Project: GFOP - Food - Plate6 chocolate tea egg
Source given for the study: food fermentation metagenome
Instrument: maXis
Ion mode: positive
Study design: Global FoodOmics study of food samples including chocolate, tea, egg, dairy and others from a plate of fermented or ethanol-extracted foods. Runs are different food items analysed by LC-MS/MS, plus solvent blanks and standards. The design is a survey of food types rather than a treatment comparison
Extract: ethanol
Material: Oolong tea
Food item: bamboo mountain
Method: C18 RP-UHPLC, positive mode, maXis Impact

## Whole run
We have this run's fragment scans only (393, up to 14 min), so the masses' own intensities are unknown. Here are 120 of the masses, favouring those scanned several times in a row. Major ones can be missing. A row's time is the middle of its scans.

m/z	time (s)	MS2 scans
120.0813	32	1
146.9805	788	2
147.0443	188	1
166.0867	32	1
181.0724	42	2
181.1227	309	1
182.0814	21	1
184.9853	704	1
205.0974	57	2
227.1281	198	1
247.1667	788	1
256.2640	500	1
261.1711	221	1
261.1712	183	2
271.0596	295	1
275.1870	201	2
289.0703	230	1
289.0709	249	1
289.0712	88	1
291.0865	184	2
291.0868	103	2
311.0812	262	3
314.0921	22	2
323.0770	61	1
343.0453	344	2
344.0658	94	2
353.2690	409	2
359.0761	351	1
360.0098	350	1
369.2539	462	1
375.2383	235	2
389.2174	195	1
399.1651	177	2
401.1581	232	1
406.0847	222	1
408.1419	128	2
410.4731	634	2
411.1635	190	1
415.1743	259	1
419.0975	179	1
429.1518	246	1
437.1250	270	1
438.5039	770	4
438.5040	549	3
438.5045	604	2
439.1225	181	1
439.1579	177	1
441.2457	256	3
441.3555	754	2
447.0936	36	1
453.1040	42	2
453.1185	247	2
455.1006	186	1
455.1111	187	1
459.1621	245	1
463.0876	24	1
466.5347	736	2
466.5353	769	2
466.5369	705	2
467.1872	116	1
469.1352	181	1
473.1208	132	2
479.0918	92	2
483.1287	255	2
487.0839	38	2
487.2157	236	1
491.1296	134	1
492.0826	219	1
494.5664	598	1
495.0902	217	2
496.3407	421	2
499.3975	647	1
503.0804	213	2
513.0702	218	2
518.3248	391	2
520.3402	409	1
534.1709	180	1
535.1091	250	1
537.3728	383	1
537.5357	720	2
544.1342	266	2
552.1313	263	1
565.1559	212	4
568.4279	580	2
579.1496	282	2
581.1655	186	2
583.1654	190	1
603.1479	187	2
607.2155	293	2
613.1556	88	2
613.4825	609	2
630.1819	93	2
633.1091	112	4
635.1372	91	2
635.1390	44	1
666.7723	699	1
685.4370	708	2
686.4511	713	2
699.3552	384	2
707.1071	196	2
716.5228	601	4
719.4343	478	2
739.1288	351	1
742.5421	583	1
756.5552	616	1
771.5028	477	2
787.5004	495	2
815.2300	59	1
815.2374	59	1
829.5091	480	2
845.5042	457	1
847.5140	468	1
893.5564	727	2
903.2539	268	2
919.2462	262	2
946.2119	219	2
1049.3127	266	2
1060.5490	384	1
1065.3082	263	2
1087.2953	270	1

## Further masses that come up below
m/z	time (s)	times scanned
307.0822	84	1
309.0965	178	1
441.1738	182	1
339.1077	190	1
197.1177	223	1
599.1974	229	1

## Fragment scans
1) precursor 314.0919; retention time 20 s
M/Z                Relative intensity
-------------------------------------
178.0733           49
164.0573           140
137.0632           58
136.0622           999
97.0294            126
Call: [M+H]+, C11H15N5O4S, c12ncnc(N)c1ncn2C1OC(CS(C)=O)C(O)C1O, 5'-Deoxy-5'-(methylsulfinyl)adenosine [level 2]. Compound class: Nucleosides, nucleotides, and analogues / 5'-deoxyribonucleosides.
Peak assignments:
m/z 97.0294 C5H5O2+
m/z 136.0622 C5H6N5+ protonated adenine
m/z 164.0573 C6H6N5O+ (loss of C5H10O3S)
m/z 178.0733 C7H8N5O+ (loss of C4H8O3S)

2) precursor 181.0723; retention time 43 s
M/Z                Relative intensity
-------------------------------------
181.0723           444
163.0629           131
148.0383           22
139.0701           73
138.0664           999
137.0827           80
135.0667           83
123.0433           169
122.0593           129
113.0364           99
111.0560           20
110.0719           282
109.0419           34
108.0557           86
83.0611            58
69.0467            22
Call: Theobromine, C7H8N4O2, [M+H]+, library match (level 2). SMILES Cn1cnc2c1c(=O)[nH]c(=O)n2C. Belongs to Imidazopyrimidines.
Peak assignments:
m/z 83.0611 C4H7N2+ (loss of C3H2N2O2)
m/z 108.0557 C5H6N3+ (loss of C2H3NO2)
m/z 110.0719 C5H8N3+ (loss of C2HNO2)
m/z 135.0667 C6H7N4+ (loss of CH2O2)
m/z 137.0827 C6H9N4+ (loss of CO2)
m/z 138.0664 C6H8N3O+ (loss of HNCO)
m/z 181.0723 C7H9N4O2+ (precursor)

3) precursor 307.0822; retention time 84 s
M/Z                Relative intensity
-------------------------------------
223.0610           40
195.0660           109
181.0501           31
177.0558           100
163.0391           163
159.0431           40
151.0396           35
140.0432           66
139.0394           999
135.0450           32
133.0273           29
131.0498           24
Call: [M+H]+, C15H14O7, Oc1cc(O)c2c(c1)OC(c1cc(O)c(O)c(O)c1)C(O)C2, Epigallocatechin [level 2]. Compound class: Phenylpropanoids and polyketides / Flavonoids.
Peak assignments:
m/z 135.0450 C8H7O2+ (loss of C7H8O5)
m/z 139.0394 C7H7O3+ (loss of C8H8O4)
m/z 151.0396 C8H7O3+ (loss of C7H8O4)
m/z 163.0391 C9H7O3+ (loss of C6H8O4)
m/z 177.0558 C10H9O3+ (loss of C5H6O4)
m/z 181.0501 C9H9O4+ (*C1Oc2cc(O)cc(O)c2CC1O)
m/z 195.0660 C10H11O4+ (loss of C5H4O3)
m/z 223.0610 C11H11O5+ (loss of C4H4O2)

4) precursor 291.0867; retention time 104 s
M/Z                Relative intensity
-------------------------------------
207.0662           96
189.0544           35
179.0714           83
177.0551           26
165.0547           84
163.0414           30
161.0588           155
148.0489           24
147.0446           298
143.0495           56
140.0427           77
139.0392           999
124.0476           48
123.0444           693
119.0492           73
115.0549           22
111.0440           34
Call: [M+H]+, C15H14O6, Oc1cc(O)c2c(c1)OC(c1ccc(O)c(O)c1)C(O)C2, epicatechin [level 2] Ambiguous: 3`,4,4`,5,7-Pentahydroxyflavan (Oc1cc(O)c2c(c1)OC(c1ccc(O)c(O)c1)CC2O) fits too. Compound class: Phenylpropanoids and polyketides / Flavonoids.
Peak assignments:
m/z 111.0440 C6H7O2+ (loss of C9H8O4)
m/z 115.0549 C9H7+ (loss of C6H8O6)
m/z 119.0492 C8H7O+ (loss of C7H8O5)
m/z 123.0444 C7H7O2+ (loss of C8H8O4)
m/z 139.0392 C7H7O3+ (loss of C8H8O3)
m/z 143.0495 C10H7O+ (loss of C5H8O5)
m/z 147.0446 C9H7O2+ (loss of C6H8O4)
m/z 165.0547 C9H9O3+ (loss of C6H6O3)
m/z 177.0551 C10H9O3+ (loss of C5H6O3)
m/z 179.0714 C10H11O3+ (loss of C5H4O3)
m/z 189.0544 C11H9O3+ (loss of C4H6O3)
m/z 207.0662 C11H11O4+ (loss of C4H4O2)

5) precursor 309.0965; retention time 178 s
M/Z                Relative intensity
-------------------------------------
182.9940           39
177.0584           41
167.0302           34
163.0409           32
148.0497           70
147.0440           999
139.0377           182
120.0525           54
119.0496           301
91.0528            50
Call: Glucopyranose, 1-O-[(2E)-3-(2-hydroxyphenyl)-1-oxo-2-propen-1-yl]-, C15H18O8, [M+H-H2O]+, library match (level 2). SMILES O=C(C=Cc1ccccc1O)OC1OC(CO)C(O)C(O)C1O Isomers are not excluded. Class: Phenylpropanoids and polyketides > Cinnamic acids and derivatives.
Peak assignments:
m/z 119.0496 C8H7O+ (loss of C7H10O6)
m/z 147.0440 C9H7O2+ (loss of C6H10O5)

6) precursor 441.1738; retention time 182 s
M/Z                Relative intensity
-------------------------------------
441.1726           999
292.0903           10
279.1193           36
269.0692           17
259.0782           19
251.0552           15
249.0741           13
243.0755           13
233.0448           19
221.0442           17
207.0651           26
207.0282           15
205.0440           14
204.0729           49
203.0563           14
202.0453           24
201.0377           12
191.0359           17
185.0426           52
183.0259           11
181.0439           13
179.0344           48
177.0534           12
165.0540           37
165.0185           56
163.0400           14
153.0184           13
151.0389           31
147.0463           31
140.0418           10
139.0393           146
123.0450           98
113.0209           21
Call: Tentatively COc1cc(CCCO)ccc1OC(CO)COC1OC(CO)C(O)C(O)C1O or a related isomer (C19H30O10, [M+Na]+).
Ranked candidates for C19H30O10 [M+Na]+:
COc1cc(CCCO)ccc1OC(CO)COC1OC(CO)C(O)C(O)C1O: 0.10
not listed: 0.90
Peak assignments:
m/z 113.0209 C3H6NaO3+
m/z 123.0450 C7H7O2+
m/z 139.0393 C7H7O3+
m/z 151.0389 C8H7O3+
m/z 153.0184 C7H5O4+
m/z 163.0400 C9H7O3+
m/z 165.0185 C8H5O4+
m/z 165.0540 C9H9O3+
m/z 177.0534 C8H10NaO3+
m/z 179.0344 C9H7O4+
m/z 183.0259 C6H8NaO5+
m/z 185.0426 C6H10NaO5+
m/z 201.0377 C6H10NaO6+
m/z 203.0563 C8H11O6+
m/z 207.0651 C11H11O4+
m/z 221.0442 C11H9O5+
m/z 233.0448 C12H9O5+
m/z 249.0741 C11H14NaO5+ (loss of C8H16O5)
m/z 441.1726 C19H30NaO10+ (precursor)

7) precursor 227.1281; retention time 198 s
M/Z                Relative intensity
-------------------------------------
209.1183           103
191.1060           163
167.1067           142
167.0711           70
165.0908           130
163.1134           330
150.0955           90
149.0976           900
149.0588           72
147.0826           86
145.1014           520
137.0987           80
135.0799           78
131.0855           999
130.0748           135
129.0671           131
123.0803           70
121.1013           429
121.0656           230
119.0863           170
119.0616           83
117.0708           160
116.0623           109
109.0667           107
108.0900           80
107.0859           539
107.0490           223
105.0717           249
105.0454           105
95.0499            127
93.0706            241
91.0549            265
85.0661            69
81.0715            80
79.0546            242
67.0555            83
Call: Neutral formula C12H18O4 ([M+H]+); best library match 12-hydroxyjasmonic acid, SMILES O=C(O)CC1CCC(=O)C1CC=CCCO. Belongs to Lipids and lipid-like molecules > Fatty Acyls.
Peak assignments:
m/z 79.0546 C6H7+ (loss of C6H12O4)
m/z 91.0549 C7H7+ (loss of C5H12O4)
m/z 93.0706 C7H9+ (loss of C5H10O4)
m/z 95.0499 C6H7O+ (loss of C6H12O3)
m/z 107.0490 C7H7O+ (loss of C5H12O3)
m/z 107.0859 C8H11+ (loss of C4H8O4)
m/z 116.0623 C9H8+•
m/z 117.0708 C9H9+
m/z 119.0863 C9H11+ (loss of C3H8O4)
m/z 121.0656 C8H9O+ (loss of C4H10O3)
m/z 121.1013 C9H13+ (loss of C3H6O4)
m/z 123.0803 C8H11O+ (loss of C4H8O3)
m/z 131.0855 C10H11+
m/z 145.1014 C11H13+
m/z 165.0908 C10H13O2+ (loss of C2H6O2)
m/z 167.0711 C9H11O3+ (loss of C3H8O)
m/z 167.1067 C10H15O2+ (*C1CCC(=O)C1CC=CCCO)
m/z 191.1060 C12H15O2+ (loss of 2 H2O)
m/z 209.1183 C12H17O3+ (loss of H2O)

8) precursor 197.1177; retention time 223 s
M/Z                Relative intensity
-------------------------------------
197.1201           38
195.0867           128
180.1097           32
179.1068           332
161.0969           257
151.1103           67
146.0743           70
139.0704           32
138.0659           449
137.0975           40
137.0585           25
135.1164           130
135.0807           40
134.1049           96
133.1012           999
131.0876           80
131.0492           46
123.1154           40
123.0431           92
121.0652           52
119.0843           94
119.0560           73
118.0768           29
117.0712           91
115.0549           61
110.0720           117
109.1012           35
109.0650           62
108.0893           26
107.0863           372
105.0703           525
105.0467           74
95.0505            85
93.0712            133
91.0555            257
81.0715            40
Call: Neutral formula C11H16O3 ([M+H]+); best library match Loliolide, SMILES CC1(C)CC(O)CC2(C)OC(=O)C=C12. Belongs to Organoheterocyclic compounds > Benzofurans.
Peak assignments:
m/z 105.0703 C8H9+ (loss of C3H8O3)
m/z 107.0863 C8H11+ (loss of C3H6O3)
m/z 109.0650 C7H9O+ (loss of C4H8O2)
m/z 109.1012 C8H13+ (loss of C3H4O3)
m/z 115.0549 C9H7+
m/z 121.0652 C8H9O+ (loss of C3H8O2)
m/z 131.0492 C9H7O+
m/z 133.1012 C10H13+ (loss of CH2O2 + H2O)
m/z 135.0807 C9H11O+ (loss of C2H6O2)
m/z 135.1164 C10H15+ (loss of CH2O3)
m/z 161.0969 C11H13O+ (loss of 2 H2O)
m/z 179.1068 C11H15O2+ (loss of H2O)

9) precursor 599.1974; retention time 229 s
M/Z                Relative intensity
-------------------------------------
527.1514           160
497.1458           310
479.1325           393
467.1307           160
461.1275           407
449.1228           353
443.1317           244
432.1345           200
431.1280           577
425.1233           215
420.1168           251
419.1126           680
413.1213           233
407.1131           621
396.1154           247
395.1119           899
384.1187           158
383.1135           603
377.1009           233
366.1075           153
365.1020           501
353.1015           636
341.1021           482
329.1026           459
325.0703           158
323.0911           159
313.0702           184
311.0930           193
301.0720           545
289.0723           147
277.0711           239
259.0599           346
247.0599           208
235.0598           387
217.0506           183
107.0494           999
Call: [M+H]+ of C27H34O15, probably Phloretin + C-Hex, C-Hex, O=C(CCc1ccc(O)cc1)c1c(O)c(C2OC(CO)C(O)C(O)C2O)c(O)c(C2OC(CO)C(O)C(O)C2O)c1O.

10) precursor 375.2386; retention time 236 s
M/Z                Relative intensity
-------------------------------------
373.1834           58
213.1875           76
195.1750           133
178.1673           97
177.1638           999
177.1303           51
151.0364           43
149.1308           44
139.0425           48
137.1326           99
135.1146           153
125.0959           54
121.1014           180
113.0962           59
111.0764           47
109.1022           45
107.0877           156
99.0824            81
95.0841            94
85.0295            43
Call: C19H34O7, seen as [M+H]+. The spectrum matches Linarionoside B, CC1=C(CCC(C)OC2OC(CO)C(O)C(O)C2O)C(C)(C)CC(O)C1 (MSI level 2). Regioisomers cannot be ruled out by MS2. Compound class: Lipids and lipid-like molecules > Fatty Acyls.
Peak assignments:
m/z 85.0295 C4H5O2+
m/z 109.1022 C8H13+
m/z 113.0962 C7H13O+
m/z 121.1014 C9H13+
m/z 125.0959 C8H13O+
m/z 137.1326 C10H17+
m/z 177.1638 C13H21+ (loss of C6H14O7)
m/z 195.1750 C13H23O+ (loss of C6H12O6)

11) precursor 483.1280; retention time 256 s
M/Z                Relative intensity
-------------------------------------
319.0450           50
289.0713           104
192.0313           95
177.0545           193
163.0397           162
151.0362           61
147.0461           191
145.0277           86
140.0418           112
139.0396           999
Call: Tentatively Epigallocatechin-3-O-ferulate, COc1cc(C=CC(=O)OC2Cc3c(O)cc(O)cc3OC2c2cc(O)c(O)c(O)c2)ccc1O or a related isomer (C25H22O10, [M+H]+). Class: Flavonoids.
Ranked candidates for C25H22O10 [M+H]+:
Epigallocatechin-3-O-ferulate, COc1cc(C=CC(=O)OC2Cc3c(O)cc(O)cc3OC2c2cc(O)c(O)c(O)c2)ccc1O: 0.36
not listed: 0.64
Peak assignments:
m/z 139.0396 C7H7O3+
m/z 145.0277 C9H5O2+
m/z 163.0397 C9H7O3+
m/z 177.0545 C10H9O3+
m/z 289.0713 C15H13O6+ (loss of C10H10O4)
m/z 319.0450 C15H11O8+ (loss of C10H12O2)

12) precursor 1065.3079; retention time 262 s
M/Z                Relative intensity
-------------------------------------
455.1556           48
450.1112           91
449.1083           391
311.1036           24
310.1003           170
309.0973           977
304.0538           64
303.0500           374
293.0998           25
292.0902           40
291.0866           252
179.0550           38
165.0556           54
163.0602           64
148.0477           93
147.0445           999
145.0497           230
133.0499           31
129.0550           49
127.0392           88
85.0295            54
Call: Tentatively CC1OC(Oc2cc(O)c3c(=O)c(OC4OC(COC5OC(C)C(OC(=O)C=Cc6ccc(O)cc6)C(OC6OC(CO)C(O)C(O)C6O)C5O)C(O)C(O)C4O)c(-c4ccc(O)c(O)c4)oc3c2)C(O)C(O)C1O or a related isomer (C48H56O27, [M+H]+). Class: Flavonoids.
Peak assignments:
m/z 85.0295 C4H5O2+
m/z 127.0392 C6H7O3+
m/z 129.0550 C6H9O3+
m/z 145.0497 C6H9O4+
m/z 147.0445 C9H7O2+
m/z 163.0602 C6H11O5+
m/z 165.0556 C9H9O3+
m/z 291.0866 C15H15O6+
m/z 303.0500 C15H11O7+
m/z 309.0973 C15H17O7+
m/z 449.1083 C21H21O11+
m/z 455.1556 C21H27O11+

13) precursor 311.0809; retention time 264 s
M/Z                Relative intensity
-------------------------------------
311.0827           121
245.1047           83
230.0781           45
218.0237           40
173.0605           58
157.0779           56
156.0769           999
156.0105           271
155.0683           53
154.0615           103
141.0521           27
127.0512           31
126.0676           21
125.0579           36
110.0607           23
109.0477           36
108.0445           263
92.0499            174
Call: Neutral formula C12H14N4O4S ([M+H]+); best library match Sulfadimethoxine, SMILES O(C)c1cc(NS(=O)(=O)c2ccc(N)cc2)nc(OC)n1. Ambiguous: Sulfadoxine (COc1ncnc(NS(=O)(=O)c2ccc(N)cc2)c1OC) fits too. Compound class: Benzenoids / Benzene and substituted derivatives.
Peak assignments:
m/z 92.0499 C6H6N+
m/z 108.0445 C6H6NO+
m/z 110.0607 C6H8NO+
m/z 127.0512 C5H7N2O2+ (loss of C7H8N2O2S)
m/z 154.0615 C6H8N3O2+ (loss of C6H7NO2S)
m/z 156.0105 C4H4N4OS+•
m/z 156.0769 C6H10N3O2+ (loss of C6H5NO2S)
m/z 218.0237 C6H8N3O4S+ (loss of C6H7N)
m/z 245.1047 C12H13N4O2+ (loss of H2O2S)
m/z 311.0827 C12H15N4O4S+ (precursor)

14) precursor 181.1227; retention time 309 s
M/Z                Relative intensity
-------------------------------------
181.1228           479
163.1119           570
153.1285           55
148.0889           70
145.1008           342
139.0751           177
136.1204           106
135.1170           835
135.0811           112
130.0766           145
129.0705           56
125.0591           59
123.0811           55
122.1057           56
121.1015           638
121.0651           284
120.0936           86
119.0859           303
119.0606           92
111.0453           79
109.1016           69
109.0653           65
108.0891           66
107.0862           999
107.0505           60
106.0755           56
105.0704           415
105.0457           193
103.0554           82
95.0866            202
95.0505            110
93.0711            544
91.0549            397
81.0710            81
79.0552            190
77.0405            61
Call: [M+H]+ of C11H16O2, probably Dihydroactinidiolide, CC1(C)CCCC2(C)OC(=O)C=C12. Class: Benzofurans.
Ranked candidates for C11H16O2 [M+H]+:
Dihydroactinidiolide, CC1(C)CCCC2(C)OC(=O)C=C12: 0.80
not listed: 0.20
Peak assignments:
m/z 79.0552 C6H7+ (loss of C5H10O2)
m/z 91.0549 C7H7+ (loss of C4H10O2)
m/z 95.0866 C7H11+ (loss of C4H6O2)
m/z 103.0554 C8H7+
m/z 105.0704 C8H9+ (loss of C3H8O2)
m/z 107.0862 C8H11+ (loss of C3H6O2)
m/z 109.0653 C7H9O+ (loss of C4H8O)
m/z 109.1016 C8H13+ (loss of C3H4O2)
m/z 111.0453 C6H7O2+ (loss of C5H10)
m/z 119.0859 C9H11+ (loss of C2H6O2)
m/z 121.0651 C8H9O+ (loss of C3H8O)
m/z 121.1015 C9H13+ (loss of C2H4O2)
m/z 123.0811 C8H11O+ (loss of C3H6O)
m/z 125.0591 C7H9O2+ (loss of C4H8)
m/z 129.0705 C10H9+
m/z 135.0811 C9H11O+ (loss of C2H6O)
m/z 135.1170 C10H15+ (loss of CH2O2)
m/z 139.0751 C8H11O2+ (loss of C3H6)
m/z 145.1008 C11H13+ (loss of 2 H2O)
m/z 153.1285 C10H17O+ (loss of CO)
m/z 163.1119 C11H15O+ (loss of H2O)
m/z 181.1228 C11H17O2+ (precursor)

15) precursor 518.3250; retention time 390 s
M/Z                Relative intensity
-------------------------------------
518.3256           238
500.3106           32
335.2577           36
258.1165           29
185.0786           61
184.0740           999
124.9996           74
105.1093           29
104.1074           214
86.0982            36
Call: lysophosphatidylcholine; LPC 18:3; C26H48NO7P; [M+H]+.
Peak assignments:
m/z 104.1074 C5H14NO+
m/z 124.9996 C2H6O4P+
m/z 184.0740 C5H15NO4P+
m/z 518.3256 C26H49NO7P+ (precursor)

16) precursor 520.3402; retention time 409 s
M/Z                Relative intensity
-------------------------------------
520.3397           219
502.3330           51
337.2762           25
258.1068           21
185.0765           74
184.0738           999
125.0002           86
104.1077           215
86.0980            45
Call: LPC 18:2, C26H50NO7P, [M+H]+; lysophosphatidylcholine by its class-specific fragments.
Peak assignments:
m/z 104.1077 C5H14NO+
m/z 125.0002 C2H6O4P+
m/z 184.0738 C5H15NO4P+
m/z 520.3397 C26H51NO7P+ (precursor)

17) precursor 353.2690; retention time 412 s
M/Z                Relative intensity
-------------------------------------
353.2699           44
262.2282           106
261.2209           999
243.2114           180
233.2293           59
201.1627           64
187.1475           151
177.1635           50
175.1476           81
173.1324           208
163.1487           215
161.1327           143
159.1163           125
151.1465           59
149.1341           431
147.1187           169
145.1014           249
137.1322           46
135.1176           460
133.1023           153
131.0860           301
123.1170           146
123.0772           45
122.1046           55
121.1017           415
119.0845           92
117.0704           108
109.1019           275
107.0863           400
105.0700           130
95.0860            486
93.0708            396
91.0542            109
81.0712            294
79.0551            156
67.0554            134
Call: A weak lead: MG 18:3, C21H36O4, [M+H]+.
Peak assignments:
m/z 79.0551 C6H7+
m/z 91.0542 C7H7+
m/z 93.0708 C7H9+
m/z 95.0860 C7H11+
m/z 105.0700 C8H9+
m/z 107.0863 C8H11+
m/z 109.1019 C8H13+
m/z 117.0704 C9H9+
m/z 121.1017 C9H13+
m/z 123.1170 C9H15+
m/z 131.0860 C10H11+
m/z 133.1023 C10H13+
m/z 135.1176 C10H15+
m/z 137.1322 C10H17+
m/z 145.1014 C11H13+
m/z 159.1163 C12H15+
m/z 161.1327 C12H17+ (loss of C9H20O4)
m/z 163.1487 C12H19+ (loss of C9H18O4)
m/z 173.1324 C13H17+
m/z 175.1476 C13H19+ (loss of C8H18O4)
m/z 177.1635 C13H21+ (loss of C8H16O4)
m/z 243.2114 C18H27+
m/z 261.2209 C18H29O+ (loss of C3H8O3)
m/z 353.2699 C21H37O4+ (precursor)

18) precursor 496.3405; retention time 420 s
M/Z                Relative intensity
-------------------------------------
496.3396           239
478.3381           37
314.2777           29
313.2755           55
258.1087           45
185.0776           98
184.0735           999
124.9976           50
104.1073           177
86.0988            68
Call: Lipid: LPC 16:0 (C24H50NO7P, [M+H]+).
Peak assignments:
m/z 104.1073 C5H14NO+
m/z 184.0735 C5H15NO4P+
m/z 496.3396 C24H51NO7P+ (precursor)

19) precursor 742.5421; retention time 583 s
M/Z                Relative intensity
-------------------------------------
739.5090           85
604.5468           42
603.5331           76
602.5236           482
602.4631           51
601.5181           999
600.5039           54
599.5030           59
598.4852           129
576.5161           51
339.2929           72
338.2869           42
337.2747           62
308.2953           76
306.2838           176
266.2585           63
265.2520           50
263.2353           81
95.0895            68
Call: [M+H]+ of PE 36:3, C41H76NO8P (rule-based lipid annotation).
Peak assignments:
m/z 308.2953 C20H38NO+
m/z 337.2747 C21H37O3+
m/z 576.5161 C40H66NO+
m/z 598.4852 C38H64NO4+
m/z 599.5030 C39H67O4+
m/z 601.5181 C39H69O4+ (loss of C2H8NO4P)

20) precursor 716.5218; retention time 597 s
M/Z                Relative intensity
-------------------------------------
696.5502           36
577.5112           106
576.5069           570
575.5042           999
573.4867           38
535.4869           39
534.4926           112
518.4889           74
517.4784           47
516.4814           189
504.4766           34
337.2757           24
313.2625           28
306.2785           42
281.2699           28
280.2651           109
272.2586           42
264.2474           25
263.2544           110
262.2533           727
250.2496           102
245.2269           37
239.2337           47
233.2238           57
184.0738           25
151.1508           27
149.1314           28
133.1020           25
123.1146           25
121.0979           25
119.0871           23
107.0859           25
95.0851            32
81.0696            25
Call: [M+H]+ of PE 34:2, C39H74NO8P (rule-based lipid annotation).
Peak assignments:
m/z 262.2533 C18H32N+
m/z 272.2586 C16H34NO2+
m/z 517.4784 C38H61+
m/z 575.5042 C37H67O4+ (loss of C2H8NO4P)

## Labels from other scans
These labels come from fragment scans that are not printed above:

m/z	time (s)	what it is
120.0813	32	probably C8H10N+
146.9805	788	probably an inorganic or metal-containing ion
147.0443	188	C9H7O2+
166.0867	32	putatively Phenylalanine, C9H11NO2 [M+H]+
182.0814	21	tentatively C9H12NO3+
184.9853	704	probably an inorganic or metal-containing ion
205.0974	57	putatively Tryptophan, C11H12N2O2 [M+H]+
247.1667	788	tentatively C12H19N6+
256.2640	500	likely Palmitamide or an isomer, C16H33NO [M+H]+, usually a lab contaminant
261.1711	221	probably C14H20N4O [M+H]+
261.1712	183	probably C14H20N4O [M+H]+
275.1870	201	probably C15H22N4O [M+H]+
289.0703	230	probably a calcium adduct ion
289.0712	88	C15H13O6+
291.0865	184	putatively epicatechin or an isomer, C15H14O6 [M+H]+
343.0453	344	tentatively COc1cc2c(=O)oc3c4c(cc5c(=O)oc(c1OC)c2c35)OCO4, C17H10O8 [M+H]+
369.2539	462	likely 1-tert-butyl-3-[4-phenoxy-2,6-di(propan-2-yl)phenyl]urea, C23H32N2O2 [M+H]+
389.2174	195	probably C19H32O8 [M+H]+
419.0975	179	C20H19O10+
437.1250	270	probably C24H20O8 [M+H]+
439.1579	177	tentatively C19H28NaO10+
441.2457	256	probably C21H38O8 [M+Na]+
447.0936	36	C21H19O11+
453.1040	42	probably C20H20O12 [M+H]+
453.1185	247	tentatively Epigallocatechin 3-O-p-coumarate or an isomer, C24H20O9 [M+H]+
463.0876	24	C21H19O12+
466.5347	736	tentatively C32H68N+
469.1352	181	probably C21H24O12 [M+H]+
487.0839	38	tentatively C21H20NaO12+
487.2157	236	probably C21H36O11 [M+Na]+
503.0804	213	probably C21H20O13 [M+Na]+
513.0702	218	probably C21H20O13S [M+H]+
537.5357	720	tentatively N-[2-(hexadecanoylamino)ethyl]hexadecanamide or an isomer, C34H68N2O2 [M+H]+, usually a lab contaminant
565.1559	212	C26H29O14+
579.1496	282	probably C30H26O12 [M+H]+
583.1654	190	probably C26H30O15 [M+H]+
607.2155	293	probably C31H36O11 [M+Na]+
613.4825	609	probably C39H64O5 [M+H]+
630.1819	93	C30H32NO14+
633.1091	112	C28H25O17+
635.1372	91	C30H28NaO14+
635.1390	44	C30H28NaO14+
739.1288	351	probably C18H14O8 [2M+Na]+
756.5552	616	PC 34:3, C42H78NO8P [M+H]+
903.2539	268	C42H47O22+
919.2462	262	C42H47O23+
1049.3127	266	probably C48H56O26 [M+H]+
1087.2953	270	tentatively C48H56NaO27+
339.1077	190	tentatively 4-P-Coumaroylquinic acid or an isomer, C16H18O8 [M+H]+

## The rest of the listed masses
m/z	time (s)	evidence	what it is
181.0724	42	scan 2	putatively Theobromine, C7H8N4O2 [M+H]+
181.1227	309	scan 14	likely Dihydroactinidiolide, C11H16O2 [M+H]+
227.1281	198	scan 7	putatively 12-hydroxyjasmonic acid, C12H18O4 [M+H]+
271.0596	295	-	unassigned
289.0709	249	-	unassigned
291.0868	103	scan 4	putatively epicatechin or an isomer, C15H14O6 [M+H]+
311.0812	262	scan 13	putatively Sulfadimethoxine or an isomer, C12H14N4O4S [M+H]+, often an added standard
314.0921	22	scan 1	putatively 5'-Deoxy-5'-(methylsulfinyl)adenosine, C11H15N5O4S [M+H]+
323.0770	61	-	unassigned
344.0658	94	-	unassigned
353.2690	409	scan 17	tentatively MG 18:3, C21H36O4 [M+H]+
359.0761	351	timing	probably [M+H]+ of the molecule that gives 739.1288 (C18H14O8)
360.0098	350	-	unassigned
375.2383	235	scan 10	putatively Linarionoside B or an isomer, C19H34O7 [M+H]+
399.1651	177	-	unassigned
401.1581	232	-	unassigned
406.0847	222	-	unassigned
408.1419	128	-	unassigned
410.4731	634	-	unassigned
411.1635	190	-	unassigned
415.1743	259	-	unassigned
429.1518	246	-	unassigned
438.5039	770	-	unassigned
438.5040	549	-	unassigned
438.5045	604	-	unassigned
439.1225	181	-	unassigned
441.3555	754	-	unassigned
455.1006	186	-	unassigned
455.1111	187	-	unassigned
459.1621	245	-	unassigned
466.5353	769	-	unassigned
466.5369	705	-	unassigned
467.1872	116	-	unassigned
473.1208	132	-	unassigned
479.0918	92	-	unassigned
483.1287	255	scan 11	tentatively Epigallocatechin-3-O-ferulate or an isomer, C25H22O10 [M+H]+
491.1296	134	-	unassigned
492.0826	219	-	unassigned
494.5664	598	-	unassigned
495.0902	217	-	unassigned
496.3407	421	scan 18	LPC 16:0, C24H50NO7P [M+H]+
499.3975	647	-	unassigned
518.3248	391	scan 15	LPC 18:3, C26H48NO7P [M+H]+
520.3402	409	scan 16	LPC 18:2, C26H50NO7P [M+H]+
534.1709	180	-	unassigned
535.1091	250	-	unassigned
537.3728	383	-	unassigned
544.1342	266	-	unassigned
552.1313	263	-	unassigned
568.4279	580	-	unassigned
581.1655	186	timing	probably [2M+H]+ of the molecule that gives 291.0865 (putatively epicatechin or an isomer)
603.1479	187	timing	probably [2M+Na]+ of the molecule that gives 291.0865 (putatively epicatechin or an isomer)
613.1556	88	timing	probably [2M+H]+ of the molecule that gives 307.0822 (putatively Epigallocatechin)
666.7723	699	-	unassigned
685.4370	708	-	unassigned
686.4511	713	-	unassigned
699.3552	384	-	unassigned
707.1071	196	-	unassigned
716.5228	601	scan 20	PE 34:2, C39H74NO8P [M+H]+
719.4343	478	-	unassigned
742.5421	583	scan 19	PE 36:3, C41H76NO8P [M+H]+
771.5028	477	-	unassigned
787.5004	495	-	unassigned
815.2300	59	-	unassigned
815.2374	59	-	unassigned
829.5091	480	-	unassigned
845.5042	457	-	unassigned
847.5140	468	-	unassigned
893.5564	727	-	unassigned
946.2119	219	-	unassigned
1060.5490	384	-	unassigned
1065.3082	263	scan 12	tentatively CC1OC(Oc2cc(O)c3c(=O)c(OC4OC(COC5OC(C)C(OC(=O)C=Cc6ccc(O)cc6)C(OC6OC(CO)C(O)C(O)C6O)C5O)C(O)C(O)C4O)c(-c4ccc(O)c(O)c4)oc3c2)C(O)C(O)C1O or an isomer, C48H56O27 [M+H]+
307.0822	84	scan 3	putatively Epigallocatechin, C15H14O7 [M+H]+
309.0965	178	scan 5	putatively Glucopyranose, 1-O-[(2E)-3-(2-hydroxyphenyl)-1-oxo-2-propen-1-yl]- or an isomer, C15H18O8 [M+H-H2O]+
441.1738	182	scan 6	tentatively COc1cc(CCCO)ccc1OC(CO)COC1OC(CO)C(O)C(O)C1O or an isomer, C19H30O10 [M+Na]+
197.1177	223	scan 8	putatively Loliolide, C11H16O3 [M+H]+
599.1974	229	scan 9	likely Phloretin + C-Hex, C-Hex, C27H34O15 [M+H]+

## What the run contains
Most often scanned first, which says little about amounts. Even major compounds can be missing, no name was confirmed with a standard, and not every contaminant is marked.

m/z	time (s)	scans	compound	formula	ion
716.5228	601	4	PE 34:2	C39H74NO8P	[M+H]+
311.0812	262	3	putatively Sulfadimethoxine or an isomer, often an added standard	C12H14N4O4S	[M+H]+
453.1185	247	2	tentatively Epigallocatechin 3-O-p-coumarate or an isomer	C24H20O9	[M+H]+
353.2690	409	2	tentatively MG 18:3	C21H36O4	[M+H]+
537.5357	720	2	tentatively N-[2-(hexadecanoylamino)ethyl]hexadecanamide or an isomer, usually a lab contaminant	C34H68N2O2	[M+H]+
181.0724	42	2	putatively Theobromine	C7H8N4O2	[M+H]+
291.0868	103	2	putatively epicatechin or an isomer	C15H14O6	[M+H]+
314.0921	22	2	putatively 5'-Deoxy-5'-(methylsulfinyl)adenosine	C11H15N5O4S	[M+H]+
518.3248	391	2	LPC 18:3	C26H48NO7P	[M+H]+
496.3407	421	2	LPC 16:0	C24H50NO7P	[M+H]+
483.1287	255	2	tentatively Epigallocatechin-3-O-ferulate or an isomer	C25H22O10	[M+H]+
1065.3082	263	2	tentatively CC1OC(Oc2cc(O)c3c(=O)c(OC4OC(COC5OC(C)C(OC(=O)C=Cc6ccc(O)cc6)C(OC6OC(CO)C(O)C(O)C6O)C5O)C(O)C(O)C4O)c(-c4ccc(O)c(O)c4)oc3c2)C(O)C(O)C1O or an isomer	C48H56O27	[M+H]+
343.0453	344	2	tentatively COc1cc2c(=O)oc3c4c(cc5c(=O)oc(c1OC)c2c35)OCO4	C17H10O8	[M+H]+
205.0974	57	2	putatively Tryptophan	C11H12N2O2	[M+H]+
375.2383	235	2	putatively Linarionoside B or an isomer	C19H34O7	[M+H]+
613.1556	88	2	putatively Epigallocatechin	C15H14O7	probably [2M+H]+
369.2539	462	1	likely 1-tert-butyl-3-[4-phenoxy-2,6-di(propan-2-yl)phenyl]urea	C23H32N2O2	[M+H]+
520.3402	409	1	LPC 18:2	C26H50NO7P	[M+H]+
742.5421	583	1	PE 36:3	C41H76NO8P	[M+H]+
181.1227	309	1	likely Dihydroactinidiolide	C11H16O2	[M+H]+
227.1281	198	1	putatively 12-hydroxyjasmonic acid	C12H18O4	[M+H]+
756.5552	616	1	PC 34:3	C42H78NO8P	[M+H]+
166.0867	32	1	putatively Phenylalanine	C9H11NO2	[M+H]+
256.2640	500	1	likely Palmitamide or an isomer, usually a lab contaminant	C16H33NO	[M+H]+
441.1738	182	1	tentatively COc1cc(CCCO)ccc1OC(CO)COC1OC(CO)C(O)C(O)C1O or an isomer	C19H30O10	[M+Na]+
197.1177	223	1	putatively Loliolide	C11H16O3	[M+H]+
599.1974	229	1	likely Phloretin + C-Hex, C-Hex	C27H34O15	[M+H]+
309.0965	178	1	putatively Glucopyranose, 1-O-[(2E)-3-(2-hydroxyphenyl)-1-oxo-2-propen-1-yl]- or an isomer	C15H18O8	[M+H-H2O]+
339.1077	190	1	tentatively 4-P-Coumaroylquinic acid or an isomer	C16H18O8	[M+H]+